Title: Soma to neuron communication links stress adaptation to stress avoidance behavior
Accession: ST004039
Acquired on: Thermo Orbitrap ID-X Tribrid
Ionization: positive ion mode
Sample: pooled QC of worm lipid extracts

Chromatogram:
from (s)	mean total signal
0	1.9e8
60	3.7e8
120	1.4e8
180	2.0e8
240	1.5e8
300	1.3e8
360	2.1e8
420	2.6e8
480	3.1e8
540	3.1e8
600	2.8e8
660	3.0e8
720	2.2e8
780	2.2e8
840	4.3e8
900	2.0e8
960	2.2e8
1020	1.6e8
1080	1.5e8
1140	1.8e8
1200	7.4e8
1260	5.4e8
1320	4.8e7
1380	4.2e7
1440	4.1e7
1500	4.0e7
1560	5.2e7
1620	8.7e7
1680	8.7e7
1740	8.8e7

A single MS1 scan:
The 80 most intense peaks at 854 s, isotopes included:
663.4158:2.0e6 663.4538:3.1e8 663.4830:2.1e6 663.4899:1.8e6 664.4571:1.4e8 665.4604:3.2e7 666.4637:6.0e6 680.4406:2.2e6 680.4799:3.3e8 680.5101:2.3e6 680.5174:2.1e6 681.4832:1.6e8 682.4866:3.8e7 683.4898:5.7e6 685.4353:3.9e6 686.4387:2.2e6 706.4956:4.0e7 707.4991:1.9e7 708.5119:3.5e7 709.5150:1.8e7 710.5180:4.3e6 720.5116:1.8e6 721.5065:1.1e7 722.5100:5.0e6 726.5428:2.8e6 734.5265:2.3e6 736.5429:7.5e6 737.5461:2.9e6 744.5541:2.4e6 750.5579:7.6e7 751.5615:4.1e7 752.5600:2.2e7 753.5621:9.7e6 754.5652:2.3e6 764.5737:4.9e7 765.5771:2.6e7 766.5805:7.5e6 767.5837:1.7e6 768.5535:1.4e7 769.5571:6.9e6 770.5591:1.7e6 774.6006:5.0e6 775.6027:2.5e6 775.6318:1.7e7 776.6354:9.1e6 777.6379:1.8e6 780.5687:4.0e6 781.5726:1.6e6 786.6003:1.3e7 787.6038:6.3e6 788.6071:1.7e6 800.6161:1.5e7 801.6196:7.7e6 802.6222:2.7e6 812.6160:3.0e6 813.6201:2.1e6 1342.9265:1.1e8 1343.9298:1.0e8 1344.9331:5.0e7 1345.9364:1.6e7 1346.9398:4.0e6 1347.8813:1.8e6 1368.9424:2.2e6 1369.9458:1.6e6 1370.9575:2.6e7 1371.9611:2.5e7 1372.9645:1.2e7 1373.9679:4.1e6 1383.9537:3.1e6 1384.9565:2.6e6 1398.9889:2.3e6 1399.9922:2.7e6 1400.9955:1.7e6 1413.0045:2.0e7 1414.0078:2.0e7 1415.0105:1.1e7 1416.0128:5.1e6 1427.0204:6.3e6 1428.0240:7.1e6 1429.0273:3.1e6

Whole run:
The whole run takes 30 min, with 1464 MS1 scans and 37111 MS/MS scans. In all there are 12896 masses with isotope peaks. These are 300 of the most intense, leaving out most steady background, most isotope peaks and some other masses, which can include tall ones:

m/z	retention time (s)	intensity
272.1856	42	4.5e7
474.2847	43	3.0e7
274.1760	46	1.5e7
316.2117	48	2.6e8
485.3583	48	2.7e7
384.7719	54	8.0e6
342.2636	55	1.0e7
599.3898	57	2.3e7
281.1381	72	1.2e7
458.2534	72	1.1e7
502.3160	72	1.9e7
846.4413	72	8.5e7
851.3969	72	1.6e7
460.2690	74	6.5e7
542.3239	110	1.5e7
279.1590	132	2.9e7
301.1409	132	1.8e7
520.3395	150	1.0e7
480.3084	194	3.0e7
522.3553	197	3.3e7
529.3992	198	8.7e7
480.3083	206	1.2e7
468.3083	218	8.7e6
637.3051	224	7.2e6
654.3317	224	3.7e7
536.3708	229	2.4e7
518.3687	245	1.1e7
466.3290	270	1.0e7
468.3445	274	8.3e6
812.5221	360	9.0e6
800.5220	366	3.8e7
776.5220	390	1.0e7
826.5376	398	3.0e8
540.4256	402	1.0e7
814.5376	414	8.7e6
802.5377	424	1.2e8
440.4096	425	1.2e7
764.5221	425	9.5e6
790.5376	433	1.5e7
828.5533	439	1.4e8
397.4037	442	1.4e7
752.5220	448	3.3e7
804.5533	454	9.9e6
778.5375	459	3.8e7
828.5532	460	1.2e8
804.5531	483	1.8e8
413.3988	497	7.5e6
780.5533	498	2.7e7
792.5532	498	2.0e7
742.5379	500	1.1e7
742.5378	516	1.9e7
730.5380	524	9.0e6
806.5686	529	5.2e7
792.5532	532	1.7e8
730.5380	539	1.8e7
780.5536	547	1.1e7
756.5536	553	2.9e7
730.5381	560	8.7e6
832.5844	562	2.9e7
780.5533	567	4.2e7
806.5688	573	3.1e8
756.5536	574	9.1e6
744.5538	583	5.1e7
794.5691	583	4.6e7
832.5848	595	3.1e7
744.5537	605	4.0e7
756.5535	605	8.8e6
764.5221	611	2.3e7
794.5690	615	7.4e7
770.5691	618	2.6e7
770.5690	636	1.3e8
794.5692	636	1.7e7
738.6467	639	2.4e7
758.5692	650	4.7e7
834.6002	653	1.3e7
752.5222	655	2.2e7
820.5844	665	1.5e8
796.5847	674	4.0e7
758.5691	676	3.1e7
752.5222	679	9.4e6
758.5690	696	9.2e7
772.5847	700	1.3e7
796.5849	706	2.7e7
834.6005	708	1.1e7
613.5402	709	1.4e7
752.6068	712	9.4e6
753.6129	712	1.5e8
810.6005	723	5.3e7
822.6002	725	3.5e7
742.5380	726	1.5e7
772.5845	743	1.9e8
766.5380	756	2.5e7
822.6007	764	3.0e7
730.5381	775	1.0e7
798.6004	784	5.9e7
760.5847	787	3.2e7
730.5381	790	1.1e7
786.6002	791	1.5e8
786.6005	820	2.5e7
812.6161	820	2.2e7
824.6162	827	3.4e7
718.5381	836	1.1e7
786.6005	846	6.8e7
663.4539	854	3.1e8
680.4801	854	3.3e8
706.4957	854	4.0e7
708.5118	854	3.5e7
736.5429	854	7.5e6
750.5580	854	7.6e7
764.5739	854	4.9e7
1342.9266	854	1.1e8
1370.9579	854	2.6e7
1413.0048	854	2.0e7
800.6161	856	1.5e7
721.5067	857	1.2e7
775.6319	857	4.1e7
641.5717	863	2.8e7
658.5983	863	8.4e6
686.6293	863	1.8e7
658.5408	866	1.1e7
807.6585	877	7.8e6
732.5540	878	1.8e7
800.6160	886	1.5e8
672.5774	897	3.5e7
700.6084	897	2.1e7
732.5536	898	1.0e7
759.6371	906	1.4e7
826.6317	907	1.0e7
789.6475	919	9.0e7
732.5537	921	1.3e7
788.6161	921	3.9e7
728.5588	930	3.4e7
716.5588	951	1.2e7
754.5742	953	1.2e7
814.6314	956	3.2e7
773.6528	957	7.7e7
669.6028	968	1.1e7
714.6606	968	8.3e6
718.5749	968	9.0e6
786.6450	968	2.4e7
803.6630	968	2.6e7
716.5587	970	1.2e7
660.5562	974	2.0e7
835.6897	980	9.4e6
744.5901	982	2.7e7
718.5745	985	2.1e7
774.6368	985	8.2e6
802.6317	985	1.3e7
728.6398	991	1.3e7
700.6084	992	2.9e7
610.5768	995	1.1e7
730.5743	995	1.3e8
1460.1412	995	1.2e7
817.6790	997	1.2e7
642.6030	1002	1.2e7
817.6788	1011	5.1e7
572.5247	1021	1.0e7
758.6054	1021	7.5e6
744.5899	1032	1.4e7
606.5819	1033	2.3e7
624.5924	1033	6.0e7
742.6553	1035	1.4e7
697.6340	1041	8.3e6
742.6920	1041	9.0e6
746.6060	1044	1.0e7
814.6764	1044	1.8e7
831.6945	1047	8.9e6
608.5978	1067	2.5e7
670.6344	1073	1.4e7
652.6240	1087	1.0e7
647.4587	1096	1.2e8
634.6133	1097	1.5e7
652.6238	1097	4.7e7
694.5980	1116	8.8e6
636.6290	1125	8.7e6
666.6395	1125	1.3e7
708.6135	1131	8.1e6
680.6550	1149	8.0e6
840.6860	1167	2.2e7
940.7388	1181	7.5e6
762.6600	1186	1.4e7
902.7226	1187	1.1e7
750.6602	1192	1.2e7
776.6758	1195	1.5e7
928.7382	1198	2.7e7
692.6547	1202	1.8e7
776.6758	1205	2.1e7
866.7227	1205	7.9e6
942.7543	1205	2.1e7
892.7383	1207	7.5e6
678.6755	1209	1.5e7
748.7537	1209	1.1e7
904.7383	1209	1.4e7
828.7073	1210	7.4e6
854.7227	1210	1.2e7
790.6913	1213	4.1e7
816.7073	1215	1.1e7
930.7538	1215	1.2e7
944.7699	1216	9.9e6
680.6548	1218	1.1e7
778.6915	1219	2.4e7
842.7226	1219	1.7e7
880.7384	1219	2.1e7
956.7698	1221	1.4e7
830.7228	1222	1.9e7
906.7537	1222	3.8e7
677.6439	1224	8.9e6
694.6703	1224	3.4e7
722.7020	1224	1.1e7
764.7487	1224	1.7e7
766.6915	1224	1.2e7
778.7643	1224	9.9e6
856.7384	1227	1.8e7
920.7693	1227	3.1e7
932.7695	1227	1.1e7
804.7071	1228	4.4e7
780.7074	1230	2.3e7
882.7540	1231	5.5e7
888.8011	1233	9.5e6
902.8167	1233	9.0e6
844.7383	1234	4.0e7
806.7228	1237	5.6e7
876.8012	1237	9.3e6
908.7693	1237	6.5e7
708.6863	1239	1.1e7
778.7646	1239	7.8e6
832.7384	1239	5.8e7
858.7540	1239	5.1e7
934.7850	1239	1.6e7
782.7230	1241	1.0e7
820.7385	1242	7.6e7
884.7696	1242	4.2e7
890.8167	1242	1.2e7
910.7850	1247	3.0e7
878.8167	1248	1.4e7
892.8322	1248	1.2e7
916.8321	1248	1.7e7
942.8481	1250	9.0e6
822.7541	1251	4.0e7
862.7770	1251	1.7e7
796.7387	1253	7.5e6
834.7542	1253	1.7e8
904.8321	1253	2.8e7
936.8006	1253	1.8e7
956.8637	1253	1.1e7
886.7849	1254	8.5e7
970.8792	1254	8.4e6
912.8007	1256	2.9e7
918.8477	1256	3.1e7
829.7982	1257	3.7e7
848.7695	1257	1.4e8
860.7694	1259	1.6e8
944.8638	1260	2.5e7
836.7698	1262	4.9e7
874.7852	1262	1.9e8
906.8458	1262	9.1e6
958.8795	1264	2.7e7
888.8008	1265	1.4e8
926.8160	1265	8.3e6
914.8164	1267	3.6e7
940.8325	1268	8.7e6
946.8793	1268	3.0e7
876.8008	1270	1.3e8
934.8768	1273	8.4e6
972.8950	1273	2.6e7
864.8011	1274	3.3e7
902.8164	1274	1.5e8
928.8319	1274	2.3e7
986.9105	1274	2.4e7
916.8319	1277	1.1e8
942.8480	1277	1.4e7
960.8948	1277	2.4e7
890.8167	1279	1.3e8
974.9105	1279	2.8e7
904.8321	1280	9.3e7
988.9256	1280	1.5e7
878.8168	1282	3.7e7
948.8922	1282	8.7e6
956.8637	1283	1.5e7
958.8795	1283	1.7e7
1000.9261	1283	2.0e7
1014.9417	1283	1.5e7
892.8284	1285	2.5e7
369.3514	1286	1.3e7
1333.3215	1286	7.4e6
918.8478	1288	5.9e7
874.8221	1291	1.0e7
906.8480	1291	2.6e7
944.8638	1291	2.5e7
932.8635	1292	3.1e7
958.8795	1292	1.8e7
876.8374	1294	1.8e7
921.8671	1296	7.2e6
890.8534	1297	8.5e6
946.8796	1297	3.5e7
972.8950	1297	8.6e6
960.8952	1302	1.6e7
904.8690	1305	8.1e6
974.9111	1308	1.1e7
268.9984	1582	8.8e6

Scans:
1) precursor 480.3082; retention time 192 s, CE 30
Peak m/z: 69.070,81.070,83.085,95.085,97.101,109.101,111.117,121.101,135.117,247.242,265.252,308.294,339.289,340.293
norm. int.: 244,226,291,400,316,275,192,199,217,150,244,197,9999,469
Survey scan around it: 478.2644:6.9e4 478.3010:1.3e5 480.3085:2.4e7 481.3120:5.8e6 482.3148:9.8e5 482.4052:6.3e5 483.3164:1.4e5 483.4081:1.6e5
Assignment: Fragments are those of a lysophosphatidylethanolamine. Mass fits LPE 18:1, C23H46NO7P, as [M+H]+.
Peak formulas, by exact mass:
m/z 339.289 C21H39O3+ (C2H8NO4P lost)

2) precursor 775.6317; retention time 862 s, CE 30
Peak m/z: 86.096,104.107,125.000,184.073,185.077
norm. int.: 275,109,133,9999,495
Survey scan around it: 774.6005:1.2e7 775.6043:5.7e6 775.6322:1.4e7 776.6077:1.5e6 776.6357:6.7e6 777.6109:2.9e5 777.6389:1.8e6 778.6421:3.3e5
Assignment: Likely the lipid SM 38:1;O3 (C43H88N2O7P, [M]+).
Peak formulas, by exact mass:
m/z 184.073 C5H15NO4P+

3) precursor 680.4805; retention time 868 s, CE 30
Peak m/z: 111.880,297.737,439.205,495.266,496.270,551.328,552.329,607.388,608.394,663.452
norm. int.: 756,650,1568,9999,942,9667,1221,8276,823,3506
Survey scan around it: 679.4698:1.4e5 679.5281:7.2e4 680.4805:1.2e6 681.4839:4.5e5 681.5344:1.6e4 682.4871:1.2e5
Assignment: Likely Tris(2,4-di-tert-butylphenyl)phosphate, CC(C)(C)c1ccc(OP(=O)(Oc2ccc(C(C)(C)C)cc2C(C)(C)C)Oc2ccc(C(C)(C)C)cc2C(C)(C)C)c(C(C)(C)C)c1 (C42H63O4P, [M+NH4]+). Likely class: Organic phosphoric acids and derivatives.
Candidates for C42H63O4P [M+NH4]+, with the chance of each:
Tris(2,4-di-tert-butylphenyl)phosphate, CC(C)(C)c1ccc(OP(=O)(Oc2ccc(C(C)(C)C)cc2C(C)(C)C)Oc2ccc(C(C)(C)C)cc2C(C)(C)C)c(C(C)(C)C)c1 (0.79)
not listed (0.21)
Peak formulas, by exact mass:
m/z 663.452 C42H64O4P+ (NH3 lost)
m/z 607.388 C38H56O4P+ (C4H11N lost)
m/z 551.328 C34H48O4P+ (C8H19N lost)
m/z 495.266 C30H40O4P+ (C12H27N lost)

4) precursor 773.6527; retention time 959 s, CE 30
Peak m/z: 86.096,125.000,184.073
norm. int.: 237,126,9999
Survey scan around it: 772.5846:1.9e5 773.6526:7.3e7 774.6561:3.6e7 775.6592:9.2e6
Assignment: [M+H]+ of SM 39:1;O2, C44H89N2O6P.
Peak formulas, by exact mass:
m/z 184.073 C5H15NO4P+

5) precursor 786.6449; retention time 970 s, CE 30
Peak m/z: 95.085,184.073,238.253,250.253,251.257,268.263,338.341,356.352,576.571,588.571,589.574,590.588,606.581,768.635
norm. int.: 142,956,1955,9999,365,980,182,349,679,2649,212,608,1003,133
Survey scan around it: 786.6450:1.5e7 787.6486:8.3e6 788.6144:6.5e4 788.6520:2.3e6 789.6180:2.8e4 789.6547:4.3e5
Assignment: [M+H]+ of HexCer 39:1;O3, C45H87NO9.
Peak formulas, by exact mass:
m/z 606.581 C39H76NO3+ (C6H12O6 lost)
m/z 590.588 C39H76NO2+ (C6H12O7 lost)
m/z 588.571 C39H74NO2+ (C6H14O7 lost)
m/z 576.571 C38H74NO2+
m/z 268.263 C17H34NO+
m/z 250.253 C17H32N+
m/z 238.253 C16H32N+

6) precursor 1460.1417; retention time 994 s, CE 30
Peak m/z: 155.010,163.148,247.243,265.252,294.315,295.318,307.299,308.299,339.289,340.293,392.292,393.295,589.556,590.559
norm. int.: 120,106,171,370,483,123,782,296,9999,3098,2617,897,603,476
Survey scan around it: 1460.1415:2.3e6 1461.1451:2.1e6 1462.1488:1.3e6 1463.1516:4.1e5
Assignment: Likely the lipid PE O-36:2 (C41H80NO7P, [2M+H]+). This ion alone may not settle the call.
Peak formulas, by exact mass:
m/z 392.292 C20H43NO4P+
m/z 339.289 C21H39O3+
m/z 307.299 C21H39O+
m/z 294.315 C20H40N+

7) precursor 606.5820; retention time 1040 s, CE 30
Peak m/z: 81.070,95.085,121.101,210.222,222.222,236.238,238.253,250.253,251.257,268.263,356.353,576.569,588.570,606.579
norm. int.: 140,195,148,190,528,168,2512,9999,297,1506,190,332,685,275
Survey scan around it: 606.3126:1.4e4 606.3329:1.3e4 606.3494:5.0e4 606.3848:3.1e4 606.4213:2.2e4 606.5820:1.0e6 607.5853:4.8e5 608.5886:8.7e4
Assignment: [M+H]+ of Cer 39:2;O2, C39H75NO3.
Peak formulas, by exact mass:
m/z 606.579 precursor
m/z 588.570 C39H74NO2+ (H2O lost)
m/z 268.263 C17H34NO+
m/z 250.253 C17H32N+
m/z 238.253 C16H32N+
m/z 222.222 C15H28N+

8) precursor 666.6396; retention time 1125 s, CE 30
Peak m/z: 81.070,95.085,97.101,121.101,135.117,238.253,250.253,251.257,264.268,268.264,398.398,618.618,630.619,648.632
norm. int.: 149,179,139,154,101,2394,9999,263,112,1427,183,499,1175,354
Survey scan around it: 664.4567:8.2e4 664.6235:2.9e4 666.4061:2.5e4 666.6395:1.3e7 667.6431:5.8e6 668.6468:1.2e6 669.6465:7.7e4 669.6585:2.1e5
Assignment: Likely the lipid Cer 42:1;O3 (C42H83NO4, [M+H]+).
Peak formulas, by exact mass:
m/z 630.619 C42H80NO2+ (2 H2O lost)
m/z 618.618 C41H80NO2+ (CH4O2 lost)
m/z 268.264 C17H34NO+
m/z 250.253 C17H32N+
m/z 238.253 C16H32N+

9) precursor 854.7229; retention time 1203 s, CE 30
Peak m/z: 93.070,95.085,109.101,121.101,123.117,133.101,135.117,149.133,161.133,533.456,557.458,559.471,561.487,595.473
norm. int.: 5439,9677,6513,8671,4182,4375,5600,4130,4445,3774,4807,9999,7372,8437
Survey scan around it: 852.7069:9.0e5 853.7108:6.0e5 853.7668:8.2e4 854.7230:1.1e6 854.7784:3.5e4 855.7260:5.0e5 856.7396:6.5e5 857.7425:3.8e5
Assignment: Level 3: TG 51:6 | C54H92O6 | [M+NH4]+.
Peak formulas, by exact mass:
m/z 595.473 C39H63O4+
m/z 561.487 C36H65O4+
m/z 559.471 C36H63O4+
m/z 533.456 C34H61O4+
m/z 161.133 C12H17+
m/z 149.133 C11H17+
m/z 135.117 C10H15+
m/z 133.101 C10H13+
m/z 123.117 C9H15+
m/z 121.101 C9H13+
m/z 109.101 C8H13+
m/z 95.085 C7H11+
m/z 93.070 C7H9+

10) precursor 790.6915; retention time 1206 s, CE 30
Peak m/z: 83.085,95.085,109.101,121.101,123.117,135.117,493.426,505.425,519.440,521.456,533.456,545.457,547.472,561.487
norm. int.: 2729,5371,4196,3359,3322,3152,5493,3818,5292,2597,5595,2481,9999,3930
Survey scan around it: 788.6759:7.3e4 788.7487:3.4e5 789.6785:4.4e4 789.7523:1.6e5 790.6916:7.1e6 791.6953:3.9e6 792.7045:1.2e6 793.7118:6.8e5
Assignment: Level 3: TG 46:3 | C49H88O6 | [M+NH4]+. Sum composition; the individual chains are not resolved.
Peak formulas, by exact mass:
m/z 561.487 C36H65O4+
m/z 547.472 C35H63O4+
m/z 545.457 C35H61O4+
m/z 533.456 C34H61O4+
m/z 521.456 C33H61O4+
m/z 519.440 C33H59O4+
m/z 505.425 C32H57O4+
m/z 493.426 C31H57O4+
m/z 135.117 C10H15+
m/z 123.117 C9H15+
m/z 121.101 C9H13+
m/z 109.101 C8H13+
m/z 95.085 C7H11+
m/z 83.085 C6H11+

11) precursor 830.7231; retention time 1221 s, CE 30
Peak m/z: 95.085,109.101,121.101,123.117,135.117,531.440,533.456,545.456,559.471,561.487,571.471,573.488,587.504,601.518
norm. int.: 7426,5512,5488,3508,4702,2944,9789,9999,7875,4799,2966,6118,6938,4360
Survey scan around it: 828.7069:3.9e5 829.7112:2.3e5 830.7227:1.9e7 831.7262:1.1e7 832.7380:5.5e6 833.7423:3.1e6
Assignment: Lipid: TG 49:4 (C52H92O6, [M+NH4]+).
Peak formulas, by exact mass:
m/z 601.518 C39H69O4+
m/z 587.504 C38H67O4+
m/z 573.488 C37H65O4+
m/z 571.471 C37H63O4+
m/z 561.487 C36H65O4+
m/z 559.471 C36H63O4+
m/z 545.456 C35H61O4+
m/z 533.456 C34H61O4+
m/z 531.440 C34H59O4+
m/z 135.117 C10H15+
m/z 123.117 C9H15+
m/z 121.101 C9H13+
m/z 109.101 C8H13+
m/z 95.085 C7H11+

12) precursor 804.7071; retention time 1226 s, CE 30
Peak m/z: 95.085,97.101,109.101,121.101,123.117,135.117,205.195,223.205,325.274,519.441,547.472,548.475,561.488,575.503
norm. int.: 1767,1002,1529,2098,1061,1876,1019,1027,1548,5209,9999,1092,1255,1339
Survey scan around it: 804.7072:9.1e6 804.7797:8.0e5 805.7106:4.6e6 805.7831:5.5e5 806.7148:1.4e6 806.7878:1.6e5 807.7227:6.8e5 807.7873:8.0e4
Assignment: triacylglycerol; TG 47:3; C50H90O6; [M+NH4]+.
Peak formulas, by exact mass:
m/z 575.503 C37H67O4+
m/z 561.488 C36H65O4+
m/z 547.472 C35H63O4+
m/z 519.441 C33H59O4+
m/z 325.274 C20H37O3+
m/z 223.205 C15H27O+
m/z 205.195 C15H25+
m/z 135.117 C10H15+
m/z 123.117 C9H15+
m/z 121.101 C9H13+
m/z 109.101 C8H13+
m/z 97.101 C7H13+
m/z 95.085 C7H11+

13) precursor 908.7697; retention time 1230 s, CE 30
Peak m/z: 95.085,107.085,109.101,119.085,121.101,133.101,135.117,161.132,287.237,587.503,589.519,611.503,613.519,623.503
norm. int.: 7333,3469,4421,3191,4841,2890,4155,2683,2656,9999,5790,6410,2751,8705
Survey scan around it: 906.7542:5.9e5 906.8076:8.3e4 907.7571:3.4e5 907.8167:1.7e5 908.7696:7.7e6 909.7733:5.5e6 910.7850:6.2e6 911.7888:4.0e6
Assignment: [M+NH4]+ of TG 55:7, C58H98O6 (rule-based lipid annotation).
Peak formulas, by exact mass:
m/z 623.503 C41H67O4+
m/z 613.519 C40H69O4+
m/z 611.503 C40H67O4+
m/z 589.519 C38H69O4+
m/z 587.503 C38H67O4+
m/z 287.237 C20H31O+
m/z 161.132 C12H17+
m/z 135.117 C10H15+
m/z 133.101 C10H13+
m/z 121.101 C9H13+
m/z 119.085 C9H11+
m/z 109.101 C8H13+
m/z 107.085 C8H11+
m/z 95.085 C7H11+

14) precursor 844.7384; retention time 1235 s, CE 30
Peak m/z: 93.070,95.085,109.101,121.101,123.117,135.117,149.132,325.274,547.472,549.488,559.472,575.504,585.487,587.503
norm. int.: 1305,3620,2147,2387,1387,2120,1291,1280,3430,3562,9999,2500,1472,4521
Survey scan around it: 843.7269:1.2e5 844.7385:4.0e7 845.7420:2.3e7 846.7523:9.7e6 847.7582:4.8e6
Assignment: Level 3: TG 50:4 | C53H94O6 | [M+NH4]+.
Peak formulas, by exact mass:
m/z 587.503 C38H67O4+
m/z 585.487 C38H65O4+
m/z 559.472 C36H63O4+
m/z 549.488 C35H65O4+
m/z 547.472 C35H63O4+
m/z 325.274 C20H37O3+
m/z 149.132 C11H17+
m/z 135.117 C10H15+
m/z 123.117 C9H15+
m/z 121.101 C9H13+
m/z 109.101 C8H13+
m/z 95.085 C7H11+
m/z 93.070 C7H9+

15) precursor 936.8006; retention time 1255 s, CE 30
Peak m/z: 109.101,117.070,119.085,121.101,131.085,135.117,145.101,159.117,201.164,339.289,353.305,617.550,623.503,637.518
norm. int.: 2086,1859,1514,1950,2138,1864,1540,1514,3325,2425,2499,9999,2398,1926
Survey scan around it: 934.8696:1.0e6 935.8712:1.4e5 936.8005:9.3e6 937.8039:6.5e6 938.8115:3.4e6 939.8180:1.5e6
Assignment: triacylglycerol; TG 57:7; C60H102O6; [M+NH4]+. Only the total of carbons and double bonds is known.
Peak formulas, by exact mass:
m/z 637.518 C42H69O4+
m/z 623.503 C41H67O4+
m/z 617.550 C40H73O4+
m/z 353.305 C22H41O3+
m/z 339.289 C21H39O3+
m/z 201.164 C15H21+
m/z 159.117 C12H15+
m/z 145.101 C11H13+
m/z 135.117 C10H15+
m/z 131.085 C10H11+
m/z 121.101 C9H13+
m/z 119.085 C9H11+
m/z 117.070 C9H9+
m/z 109.101 C8H13+

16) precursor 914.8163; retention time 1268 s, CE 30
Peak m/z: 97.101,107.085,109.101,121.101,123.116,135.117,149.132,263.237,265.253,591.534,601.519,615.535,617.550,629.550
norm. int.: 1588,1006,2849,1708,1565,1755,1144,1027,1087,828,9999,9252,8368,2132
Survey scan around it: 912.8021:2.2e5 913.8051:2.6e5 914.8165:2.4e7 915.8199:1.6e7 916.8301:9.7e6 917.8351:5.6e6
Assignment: triacylglycerol; TG 55:4; C58H104O6; [M+NH4]+.
Peak formulas, by exact mass:
m/z 629.550 C41H73O4+
m/z 617.550 C40H73O4+
m/z 615.535 C40H71O4+
m/z 601.519 C39H69O4+
m/z 591.534 C38H71O4+
m/z 265.253 C18H33O+
m/z 263.237 C18H31O+
m/z 149.132 C11H17+
m/z 135.117 C10H15+
m/z 123.116 C9H15+
m/z 121.101 C9H13+
m/z 109.101 C8H13+
m/z 107.085 C8H11+
m/z 97.101 C7H13+

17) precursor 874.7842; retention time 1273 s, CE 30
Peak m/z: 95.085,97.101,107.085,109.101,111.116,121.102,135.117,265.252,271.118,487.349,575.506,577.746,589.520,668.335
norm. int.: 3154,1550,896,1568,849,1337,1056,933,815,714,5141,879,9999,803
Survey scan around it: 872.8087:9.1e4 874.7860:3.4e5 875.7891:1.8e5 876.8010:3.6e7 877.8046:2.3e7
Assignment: Level 3: TG 52:3 | C55H100O6 | [M+NH4]+.
Peak formulas, by exact mass:
m/z 265.252 C18H33O+
m/z 135.117 C10H15+
m/z 121.102 C9H13+
m/z 111.116 C8H15+
m/z 109.101 C8H13+
m/z 107.085 C8H11+
m/z 97.101 C7H13+
m/z 95.085 C7H11+

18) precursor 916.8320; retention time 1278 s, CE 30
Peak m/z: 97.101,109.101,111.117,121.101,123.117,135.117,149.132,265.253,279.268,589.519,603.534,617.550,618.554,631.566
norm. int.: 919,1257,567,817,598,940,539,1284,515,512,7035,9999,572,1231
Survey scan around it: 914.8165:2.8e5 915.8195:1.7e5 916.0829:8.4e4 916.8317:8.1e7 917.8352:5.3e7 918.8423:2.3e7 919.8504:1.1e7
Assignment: Lipid: TG 55:3 (C58H106O6, [M+NH4]+). Sum composition; the individual chains are not resolved.
Peak formulas, by exact mass:
m/z 631.566 C41H75O4+
m/z 617.550 C40H73O4+
m/z 603.534 C39H71O4+
m/z 589.519 C38H69O4+
m/z 279.268 C19H35O+
m/z 265.253 C18H33O+
m/z 149.132 C11H17+
m/z 135.117 C10H15+
m/z 123.117 C9H15+
m/z 121.101 C9H13+
m/z 111.117 C8H15+
m/z 109.101 C8H13+
m/z 97.101 C7H13+

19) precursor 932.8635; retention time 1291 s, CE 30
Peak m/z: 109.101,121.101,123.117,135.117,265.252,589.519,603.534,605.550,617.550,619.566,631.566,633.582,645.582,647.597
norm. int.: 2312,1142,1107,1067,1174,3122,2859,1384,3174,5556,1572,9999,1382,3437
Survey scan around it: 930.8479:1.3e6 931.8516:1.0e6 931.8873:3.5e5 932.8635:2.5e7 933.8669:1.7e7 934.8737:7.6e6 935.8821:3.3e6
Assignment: Lipid: TG 56:2 (C59H110O6, [M+NH4]+).
Peak formulas, by exact mass:
m/z 647.597 C42H79O4+
m/z 645.582 C42H77O4+
m/z 633.582 C41H77O4+
m/z 631.566 C41H75O4+
m/z 619.566 C40H75O4+
m/z 617.550 C40H73O4+
m/z 605.550 C39H73O4+
m/z 603.534 C39H71O4+
m/z 589.519 C38H69O4+
m/z 265.252 C18H33O+
m/z 135.117 C10H15+
m/z 123.117 C9H15+
m/z 121.101 C9H13+
m/z 109.101 C8H13+

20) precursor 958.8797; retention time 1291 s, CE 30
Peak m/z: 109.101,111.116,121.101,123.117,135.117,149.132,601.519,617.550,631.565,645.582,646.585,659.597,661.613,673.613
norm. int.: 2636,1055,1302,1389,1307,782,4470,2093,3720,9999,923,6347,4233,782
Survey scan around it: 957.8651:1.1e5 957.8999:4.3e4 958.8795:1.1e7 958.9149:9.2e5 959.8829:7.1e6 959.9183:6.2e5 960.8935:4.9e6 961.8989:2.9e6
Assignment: triacylglycerol; TG 58:3; C61H112O6; [M+NH4]+.
Peak formulas, by exact mass:
m/z 673.613 C44H81O4+
m/z 661.613 C43H81O4+
m/z 659.597 C43H79O4+
m/z 645.582 C42H77O4+
m/z 631.565 C41H75O4+
m/z 617.550 C40H73O4+
m/z 601.519 C39H69O4+
m/z 149.132 C11H17+
m/z 135.117 C10H15+
m/z 123.117 C9H15+
m/z 121.101 C9H13+
m/z 111.116 C8H15+
m/z 109.101 C8H13+

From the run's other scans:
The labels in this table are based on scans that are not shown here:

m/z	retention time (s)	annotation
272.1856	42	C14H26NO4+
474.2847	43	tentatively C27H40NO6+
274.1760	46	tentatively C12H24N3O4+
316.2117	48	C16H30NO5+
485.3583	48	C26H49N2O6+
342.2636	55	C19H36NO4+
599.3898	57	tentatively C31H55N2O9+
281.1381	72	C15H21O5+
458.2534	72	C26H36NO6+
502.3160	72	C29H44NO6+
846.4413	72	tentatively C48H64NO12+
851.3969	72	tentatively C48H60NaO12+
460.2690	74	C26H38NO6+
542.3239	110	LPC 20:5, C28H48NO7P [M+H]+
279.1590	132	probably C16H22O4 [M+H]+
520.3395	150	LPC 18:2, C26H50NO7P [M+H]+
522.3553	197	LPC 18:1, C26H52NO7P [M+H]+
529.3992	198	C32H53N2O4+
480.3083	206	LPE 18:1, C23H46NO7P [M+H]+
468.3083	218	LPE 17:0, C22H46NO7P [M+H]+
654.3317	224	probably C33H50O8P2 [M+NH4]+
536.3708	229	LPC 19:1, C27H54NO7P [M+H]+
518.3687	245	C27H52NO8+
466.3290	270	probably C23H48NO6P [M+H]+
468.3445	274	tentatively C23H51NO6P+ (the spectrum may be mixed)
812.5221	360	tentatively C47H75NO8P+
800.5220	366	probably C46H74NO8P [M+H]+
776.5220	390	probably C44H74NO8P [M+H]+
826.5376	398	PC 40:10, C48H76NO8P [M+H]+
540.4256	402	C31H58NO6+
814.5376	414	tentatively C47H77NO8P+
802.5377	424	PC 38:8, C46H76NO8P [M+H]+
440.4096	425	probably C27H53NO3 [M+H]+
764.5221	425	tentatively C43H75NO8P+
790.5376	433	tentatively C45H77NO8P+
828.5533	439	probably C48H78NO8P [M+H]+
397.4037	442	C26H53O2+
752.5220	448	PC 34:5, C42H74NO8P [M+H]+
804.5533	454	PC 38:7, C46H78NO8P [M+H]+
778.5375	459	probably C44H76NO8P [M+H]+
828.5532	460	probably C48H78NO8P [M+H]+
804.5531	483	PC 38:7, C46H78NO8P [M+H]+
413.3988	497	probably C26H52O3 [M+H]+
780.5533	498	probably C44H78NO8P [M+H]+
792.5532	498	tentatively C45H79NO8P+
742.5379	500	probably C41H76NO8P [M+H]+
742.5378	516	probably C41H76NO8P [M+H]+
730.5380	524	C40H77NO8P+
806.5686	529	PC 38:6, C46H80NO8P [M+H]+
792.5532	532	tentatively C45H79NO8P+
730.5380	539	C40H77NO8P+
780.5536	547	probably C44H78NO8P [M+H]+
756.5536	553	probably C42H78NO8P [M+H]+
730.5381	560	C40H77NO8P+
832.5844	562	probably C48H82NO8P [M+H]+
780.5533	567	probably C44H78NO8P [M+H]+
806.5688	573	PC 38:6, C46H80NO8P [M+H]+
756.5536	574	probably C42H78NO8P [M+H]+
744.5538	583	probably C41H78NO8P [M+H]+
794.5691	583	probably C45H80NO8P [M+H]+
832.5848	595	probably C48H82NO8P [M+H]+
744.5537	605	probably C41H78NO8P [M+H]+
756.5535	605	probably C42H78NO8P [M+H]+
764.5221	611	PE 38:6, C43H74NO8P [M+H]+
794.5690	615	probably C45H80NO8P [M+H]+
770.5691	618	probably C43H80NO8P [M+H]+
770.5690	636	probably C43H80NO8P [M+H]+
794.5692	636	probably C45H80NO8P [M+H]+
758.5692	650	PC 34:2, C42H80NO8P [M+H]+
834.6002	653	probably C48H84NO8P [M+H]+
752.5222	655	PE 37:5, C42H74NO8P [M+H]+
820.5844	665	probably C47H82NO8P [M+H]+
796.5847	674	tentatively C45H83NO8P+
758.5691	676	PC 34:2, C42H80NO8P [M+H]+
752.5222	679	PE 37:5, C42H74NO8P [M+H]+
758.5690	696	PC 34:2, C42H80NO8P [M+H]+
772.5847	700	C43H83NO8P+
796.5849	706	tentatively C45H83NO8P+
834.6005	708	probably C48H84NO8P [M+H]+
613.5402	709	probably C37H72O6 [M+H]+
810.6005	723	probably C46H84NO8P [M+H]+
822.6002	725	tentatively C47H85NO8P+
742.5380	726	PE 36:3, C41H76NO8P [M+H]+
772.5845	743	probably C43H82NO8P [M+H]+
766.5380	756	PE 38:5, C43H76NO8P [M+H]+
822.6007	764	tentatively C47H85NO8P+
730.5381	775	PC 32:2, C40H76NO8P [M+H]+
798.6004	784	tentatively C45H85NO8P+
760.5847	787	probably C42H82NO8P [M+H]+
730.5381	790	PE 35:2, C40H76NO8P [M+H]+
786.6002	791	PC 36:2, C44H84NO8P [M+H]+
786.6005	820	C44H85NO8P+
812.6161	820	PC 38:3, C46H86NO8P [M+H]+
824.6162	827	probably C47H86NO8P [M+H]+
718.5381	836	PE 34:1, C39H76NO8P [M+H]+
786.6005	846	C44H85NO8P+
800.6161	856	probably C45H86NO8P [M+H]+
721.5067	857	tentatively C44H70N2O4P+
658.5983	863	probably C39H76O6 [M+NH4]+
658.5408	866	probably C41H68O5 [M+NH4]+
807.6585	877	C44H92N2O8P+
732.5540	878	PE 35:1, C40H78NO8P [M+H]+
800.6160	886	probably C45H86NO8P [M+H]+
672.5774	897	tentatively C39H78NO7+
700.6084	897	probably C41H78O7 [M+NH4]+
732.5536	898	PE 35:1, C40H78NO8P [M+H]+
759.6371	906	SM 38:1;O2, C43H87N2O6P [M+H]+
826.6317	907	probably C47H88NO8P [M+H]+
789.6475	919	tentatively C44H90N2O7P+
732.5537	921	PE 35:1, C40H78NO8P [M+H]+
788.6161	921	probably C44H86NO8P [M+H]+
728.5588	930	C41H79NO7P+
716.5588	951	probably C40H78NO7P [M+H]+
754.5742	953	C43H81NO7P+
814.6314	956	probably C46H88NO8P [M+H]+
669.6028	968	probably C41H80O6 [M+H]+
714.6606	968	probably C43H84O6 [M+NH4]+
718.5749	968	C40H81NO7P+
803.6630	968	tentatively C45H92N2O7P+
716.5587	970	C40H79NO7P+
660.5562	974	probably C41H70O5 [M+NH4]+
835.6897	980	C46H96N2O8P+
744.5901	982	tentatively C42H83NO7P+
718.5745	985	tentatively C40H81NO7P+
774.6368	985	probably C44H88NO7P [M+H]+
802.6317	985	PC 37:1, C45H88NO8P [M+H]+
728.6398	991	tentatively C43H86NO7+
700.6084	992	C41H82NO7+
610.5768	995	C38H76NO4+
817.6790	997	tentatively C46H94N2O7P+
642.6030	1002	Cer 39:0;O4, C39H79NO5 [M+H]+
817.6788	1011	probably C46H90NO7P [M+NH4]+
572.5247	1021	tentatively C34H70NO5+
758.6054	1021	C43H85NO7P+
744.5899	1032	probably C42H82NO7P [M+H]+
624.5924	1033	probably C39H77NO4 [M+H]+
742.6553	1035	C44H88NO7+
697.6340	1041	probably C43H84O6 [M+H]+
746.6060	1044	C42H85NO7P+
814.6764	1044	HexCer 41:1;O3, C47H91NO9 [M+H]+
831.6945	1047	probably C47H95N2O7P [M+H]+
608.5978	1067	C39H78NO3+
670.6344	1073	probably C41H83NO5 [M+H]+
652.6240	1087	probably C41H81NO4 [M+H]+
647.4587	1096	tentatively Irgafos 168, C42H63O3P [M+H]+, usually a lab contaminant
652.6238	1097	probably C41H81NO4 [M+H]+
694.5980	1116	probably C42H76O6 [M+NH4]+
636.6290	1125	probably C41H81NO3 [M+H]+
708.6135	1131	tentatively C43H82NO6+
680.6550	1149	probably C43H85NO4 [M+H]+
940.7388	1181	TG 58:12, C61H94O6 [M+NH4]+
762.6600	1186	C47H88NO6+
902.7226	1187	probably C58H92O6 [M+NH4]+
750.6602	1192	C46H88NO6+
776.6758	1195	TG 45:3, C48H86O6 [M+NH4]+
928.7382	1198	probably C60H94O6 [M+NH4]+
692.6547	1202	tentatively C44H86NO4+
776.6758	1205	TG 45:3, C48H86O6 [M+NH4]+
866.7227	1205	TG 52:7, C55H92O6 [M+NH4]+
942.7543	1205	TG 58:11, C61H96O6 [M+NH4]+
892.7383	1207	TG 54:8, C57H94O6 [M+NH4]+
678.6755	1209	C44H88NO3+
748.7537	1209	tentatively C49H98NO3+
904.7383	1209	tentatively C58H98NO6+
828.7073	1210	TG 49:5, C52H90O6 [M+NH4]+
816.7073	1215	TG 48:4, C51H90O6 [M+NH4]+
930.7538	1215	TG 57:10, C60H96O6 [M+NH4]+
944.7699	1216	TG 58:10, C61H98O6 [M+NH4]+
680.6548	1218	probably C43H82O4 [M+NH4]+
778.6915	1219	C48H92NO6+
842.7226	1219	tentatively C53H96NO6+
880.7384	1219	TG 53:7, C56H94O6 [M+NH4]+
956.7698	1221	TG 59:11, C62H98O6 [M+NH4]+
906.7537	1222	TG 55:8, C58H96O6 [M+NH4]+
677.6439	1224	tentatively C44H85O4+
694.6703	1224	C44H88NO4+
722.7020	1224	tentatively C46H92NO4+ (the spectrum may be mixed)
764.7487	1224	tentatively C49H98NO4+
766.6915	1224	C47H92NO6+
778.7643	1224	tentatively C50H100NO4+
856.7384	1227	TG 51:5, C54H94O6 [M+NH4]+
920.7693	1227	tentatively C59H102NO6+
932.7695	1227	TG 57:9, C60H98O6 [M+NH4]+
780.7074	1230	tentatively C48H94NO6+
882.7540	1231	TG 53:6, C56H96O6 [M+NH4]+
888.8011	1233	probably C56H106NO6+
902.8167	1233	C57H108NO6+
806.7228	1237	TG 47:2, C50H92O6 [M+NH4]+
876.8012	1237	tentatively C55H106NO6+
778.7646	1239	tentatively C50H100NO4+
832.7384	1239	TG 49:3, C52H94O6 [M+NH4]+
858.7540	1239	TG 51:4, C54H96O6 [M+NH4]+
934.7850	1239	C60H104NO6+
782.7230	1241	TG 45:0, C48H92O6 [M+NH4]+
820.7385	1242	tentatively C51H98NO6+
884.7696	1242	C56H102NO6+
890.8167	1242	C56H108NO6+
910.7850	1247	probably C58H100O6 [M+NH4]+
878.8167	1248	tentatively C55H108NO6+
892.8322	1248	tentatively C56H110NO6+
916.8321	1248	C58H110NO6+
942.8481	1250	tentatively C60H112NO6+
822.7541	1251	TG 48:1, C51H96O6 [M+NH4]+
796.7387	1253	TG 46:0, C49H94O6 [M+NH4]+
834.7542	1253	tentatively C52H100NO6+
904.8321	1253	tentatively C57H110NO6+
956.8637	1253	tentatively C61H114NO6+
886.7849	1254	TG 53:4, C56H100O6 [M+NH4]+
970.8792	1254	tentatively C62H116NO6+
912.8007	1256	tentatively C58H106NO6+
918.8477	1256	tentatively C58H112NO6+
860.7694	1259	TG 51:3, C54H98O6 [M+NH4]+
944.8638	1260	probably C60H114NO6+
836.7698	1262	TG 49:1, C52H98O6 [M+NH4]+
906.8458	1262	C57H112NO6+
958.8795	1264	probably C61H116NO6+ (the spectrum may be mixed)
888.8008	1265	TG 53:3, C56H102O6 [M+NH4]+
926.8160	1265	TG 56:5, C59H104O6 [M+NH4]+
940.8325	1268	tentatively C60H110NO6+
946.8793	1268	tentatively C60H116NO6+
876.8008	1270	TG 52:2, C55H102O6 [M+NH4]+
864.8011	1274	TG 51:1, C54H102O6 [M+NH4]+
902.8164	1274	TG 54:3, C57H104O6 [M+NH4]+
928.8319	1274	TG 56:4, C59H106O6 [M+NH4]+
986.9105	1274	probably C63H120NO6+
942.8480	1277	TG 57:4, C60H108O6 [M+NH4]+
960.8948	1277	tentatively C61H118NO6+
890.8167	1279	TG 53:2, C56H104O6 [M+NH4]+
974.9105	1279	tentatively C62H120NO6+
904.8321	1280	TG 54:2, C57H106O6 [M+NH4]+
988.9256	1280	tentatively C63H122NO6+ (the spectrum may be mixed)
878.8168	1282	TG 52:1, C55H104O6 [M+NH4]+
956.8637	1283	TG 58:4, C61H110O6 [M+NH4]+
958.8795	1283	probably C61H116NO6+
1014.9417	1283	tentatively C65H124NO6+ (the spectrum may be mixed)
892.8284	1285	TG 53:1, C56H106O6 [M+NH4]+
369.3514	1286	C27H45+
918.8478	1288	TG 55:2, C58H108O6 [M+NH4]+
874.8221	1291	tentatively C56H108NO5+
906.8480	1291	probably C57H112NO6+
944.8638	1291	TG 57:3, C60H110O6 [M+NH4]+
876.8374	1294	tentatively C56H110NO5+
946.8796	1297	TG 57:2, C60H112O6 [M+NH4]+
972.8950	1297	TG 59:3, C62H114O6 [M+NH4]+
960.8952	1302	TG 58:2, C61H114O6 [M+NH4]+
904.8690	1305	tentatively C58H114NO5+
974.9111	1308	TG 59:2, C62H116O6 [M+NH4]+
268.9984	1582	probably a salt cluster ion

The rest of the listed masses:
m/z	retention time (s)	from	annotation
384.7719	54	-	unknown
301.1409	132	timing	probably [M+Na]+ of the molecule that gives 279.1590 (C16H22O4)
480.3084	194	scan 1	LPE 18:1, C23H46NO7P [M+H]+
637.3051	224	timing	probably [M+H]+ of the molecule that gives 654.3317 (C33H50O8P2)
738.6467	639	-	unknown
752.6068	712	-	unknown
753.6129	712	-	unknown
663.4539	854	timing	probably [M+H]+ of the molecule that gives 680.4801 (likely Tris(2,4-di-tert-butylphenyl)phosphate), usually a lab contaminant
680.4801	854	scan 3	likely Tris(2,4-di-tert-butylphenyl)phosphate, C42H63O4P [M+NH4]+, usually a lab contaminant
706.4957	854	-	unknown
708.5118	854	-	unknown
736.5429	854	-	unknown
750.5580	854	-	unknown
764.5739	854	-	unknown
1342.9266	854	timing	probably [2M+NH4]+ of the molecule that gives 680.4801 (likely Tris(2,4-di-tert-butylphenyl)phosphate), usually a lab contaminant
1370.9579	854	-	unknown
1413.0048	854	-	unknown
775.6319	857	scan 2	likely SM 38:1;O3, C43H88N2O7P [M]+
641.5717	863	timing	probably [M+H]+ of the molecule that gives 658.5983 (C39H76O6)
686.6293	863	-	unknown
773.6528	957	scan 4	SM 39:1;O2, C44H89N2O6P [M+H]+
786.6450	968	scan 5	HexCer 39:1;O3, C45H87NO9 [M+H]+
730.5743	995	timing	probably [M+H]+ of the molecule that gives 1460.1412 (likely PE O-36:2)
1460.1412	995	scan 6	likely PE O-36:2, C41H80NO7P [2M+H]+
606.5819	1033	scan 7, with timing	Cer 39:2;O2, C39H75NO3 [M+H]+, though it may just be [M+H-H2O]+ of the molecule that gives 624.5924 (C39H77NO4)
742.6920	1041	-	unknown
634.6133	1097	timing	probably [M+H-H2O]+ of the molecule that gives 652.6238 (C41H81NO4)
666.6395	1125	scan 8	likely Cer 42:1;O3, C42H83NO4 [M+H]+
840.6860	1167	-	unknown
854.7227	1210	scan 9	TG 51:6, C54H92O6 [M+NH4]+
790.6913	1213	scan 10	TG 46:3, C49H88O6 [M+NH4]+
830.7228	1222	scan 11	TG 49:4, C52H92O6 [M+NH4]+
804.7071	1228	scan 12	TG 47:3, C50H90O6 [M+NH4]+
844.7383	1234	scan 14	TG 50:4, C53H94O6 [M+NH4]+
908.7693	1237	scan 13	TG 55:7, C58H98O6 [M+NH4]+
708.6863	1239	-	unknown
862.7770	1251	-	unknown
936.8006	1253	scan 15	TG 57:7, C60H102O6 [M+NH4]+
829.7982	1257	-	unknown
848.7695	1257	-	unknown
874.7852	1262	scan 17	TG 52:3, C55H100O6 [M+NH4]+
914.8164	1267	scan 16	TG 55:4, C58H104O6 [M+NH4]+
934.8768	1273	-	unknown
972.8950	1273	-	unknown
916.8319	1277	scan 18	TG 55:3, C58H106O6 [M+NH4]+
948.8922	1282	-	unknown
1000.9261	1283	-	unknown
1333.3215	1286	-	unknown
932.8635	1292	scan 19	TG 56:2, C59H110O6 [M+NH4]+
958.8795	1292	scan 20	TG 58:3, C61H112O6 [M+NH4]+
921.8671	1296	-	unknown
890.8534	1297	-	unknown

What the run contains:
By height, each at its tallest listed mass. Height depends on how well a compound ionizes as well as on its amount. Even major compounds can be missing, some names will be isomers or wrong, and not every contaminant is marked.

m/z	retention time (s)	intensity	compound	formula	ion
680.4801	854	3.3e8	likely Tris(2,4-di-tert-butylphenyl)phosphate, usually a lab contaminant	C42H63O4P	[M+NH4]+
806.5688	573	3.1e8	PC 38:6	C46H80NO8P	[M+H]+
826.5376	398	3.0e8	PC 40:10	C48H76NO8P	[M+H]+
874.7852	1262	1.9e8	TG 52:3	C55H100O6	[M+NH4]+
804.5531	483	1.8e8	PC 38:7	C46H78NO8P	[M+H]+
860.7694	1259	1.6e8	TG 51:3	C54H98O6	[M+NH4]+
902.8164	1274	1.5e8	TG 54:3	C57H104O6	[M+NH4]+
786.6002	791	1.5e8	PC 36:2	C44H84NO8P	[M+H]+
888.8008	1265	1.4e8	TG 53:3	C56H102O6	[M+NH4]+
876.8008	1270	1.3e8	TG 52:2	C55H102O6	[M+NH4]+
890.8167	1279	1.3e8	TG 53:2	C56H104O6	[M+NH4]+
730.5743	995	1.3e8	likely PE O-36:2	C41H80NO7P	probably [M+H]+
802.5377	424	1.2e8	PC 38:8	C46H76NO8P	[M+H]+
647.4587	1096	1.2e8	tentatively Irgafos 168, usually a lab contaminant	C42H63O3P	[M+H]+
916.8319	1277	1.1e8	TG 55:3	C58H106O6	[M+NH4]+
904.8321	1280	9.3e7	TG 54:2	C57H106O6	[M+NH4]+
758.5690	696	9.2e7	PC 34:2	C42H80NO8P	[M+H]+
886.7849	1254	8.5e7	TG 53:4	C56H100O6	[M+NH4]+
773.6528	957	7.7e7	SM 39:1;O2	C44H89N2O6P	[M+H]+
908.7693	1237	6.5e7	TG 55:7	C58H98O6	[M+NH4]+
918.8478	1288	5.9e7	TG 55:2	C58H108O6	[M+NH4]+
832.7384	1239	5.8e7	TG 49:3	C52H94O6	[M+NH4]+
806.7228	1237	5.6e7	TG 47:2	C50H92O6	[M+NH4]+
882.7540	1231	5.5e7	TG 53:6	C56H96O6	[M+NH4]+
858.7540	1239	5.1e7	TG 51:4	C54H96O6	[M+NH4]+
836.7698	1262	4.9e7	TG 49:1	C52H98O6	[M+NH4]+
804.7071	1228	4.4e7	TG 47:3	C50H90O6	[M+NH4]+
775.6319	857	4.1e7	likely SM 38:1;O3	C43H88N2O7P	[M]+
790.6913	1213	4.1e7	TG 46:3	C49H88O6	[M+NH4]+
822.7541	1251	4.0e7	TG 48:1	C51H96O6	[M+NH4]+
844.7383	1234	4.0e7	TG 50:4	C53H94O6	[M+NH4]+
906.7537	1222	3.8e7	TG 55:8	C58H96O6	[M+NH4]+
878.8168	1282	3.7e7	TG 52:1	C55H104O6	[M+NH4]+
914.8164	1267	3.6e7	TG 55:4	C58H104O6	[M+NH4]+
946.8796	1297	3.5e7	TG 57:2	C60H112O6	[M+NH4]+
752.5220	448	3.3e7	PC 34:5	C42H74NO8P	[M+H]+
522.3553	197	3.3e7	LPC 18:1	C26H52NO7P	[M+H]+
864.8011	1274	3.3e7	TG 51:1	C54H102O6	[M+NH4]+
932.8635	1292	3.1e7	TG 56:2	C59H110O6	[M+NH4]+
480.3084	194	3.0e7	LPE 18:1	C23H46NO7P	[M+H]+
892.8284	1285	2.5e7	TG 53:1	C56H106O6	[M+NH4]+
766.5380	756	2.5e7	PE 38:5	C43H76NO8P	[M+H]+
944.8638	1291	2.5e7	TG 57:3	C60H110O6	[M+NH4]+
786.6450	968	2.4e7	HexCer 39:1;O3	C45H87NO9	[M+H]+
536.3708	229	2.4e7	LPC 19:1	C27H54NO7P	[M+H]+
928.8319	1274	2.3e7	TG 56:4	C59H106O6	[M+NH4]+
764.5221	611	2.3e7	PE 38:6	C43H74NO8P	[M+H]+
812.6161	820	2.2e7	PC 38:3	C46H86NO8P	[M+H]+
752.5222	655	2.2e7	PE 37:5	C42H74NO8P	[M+H]+
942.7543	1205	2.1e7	TG 58:11	C61H96O6	[M+NH4]+
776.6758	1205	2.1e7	TG 45:3	C48H86O6	[M+NH4]+
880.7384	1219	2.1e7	TG 53:7	C56H94O6	[M+NH4]+
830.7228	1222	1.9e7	TG 49:4	C52H92O6	[M+NH4]+
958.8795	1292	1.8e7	TG 58:3	C61H112O6	[M+NH4]+
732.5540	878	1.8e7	PE 35:1	C40H78NO8P	[M+H]+
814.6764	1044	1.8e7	HexCer 41:1;O3	C47H91NO9	[M+H]+
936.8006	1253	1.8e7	TG 57:7	C60H102O6	[M+NH4]+
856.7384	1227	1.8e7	TG 51:5	C54H94O6	[M+NH4]+
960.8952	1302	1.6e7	TG 58:2	C61H114O6	[M+NH4]+
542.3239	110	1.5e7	LPC 20:5	C28H48NO7P	[M+H]+
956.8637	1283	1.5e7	TG 58:4	C61H110O6	[M+NH4]+
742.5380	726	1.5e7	PE 36:3	C41H76NO8P	[M+H]+
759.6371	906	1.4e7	SM 38:1;O2	C43H87N2O6P	[M+H]+
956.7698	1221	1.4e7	TG 59:11	C62H98O6	[M+NH4]+
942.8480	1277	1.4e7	TG 57:4	C60H108O6	[M+NH4]+
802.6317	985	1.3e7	PC 37:1	C45H88NO8P	[M+H]+
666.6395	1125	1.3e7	likely Cer 42:1;O3	C42H83NO4	[M+H]+
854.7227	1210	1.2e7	TG 51:6	C54H92O6	[M+NH4]+
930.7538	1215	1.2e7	TG 57:10	C60H96O6	[M+NH4]+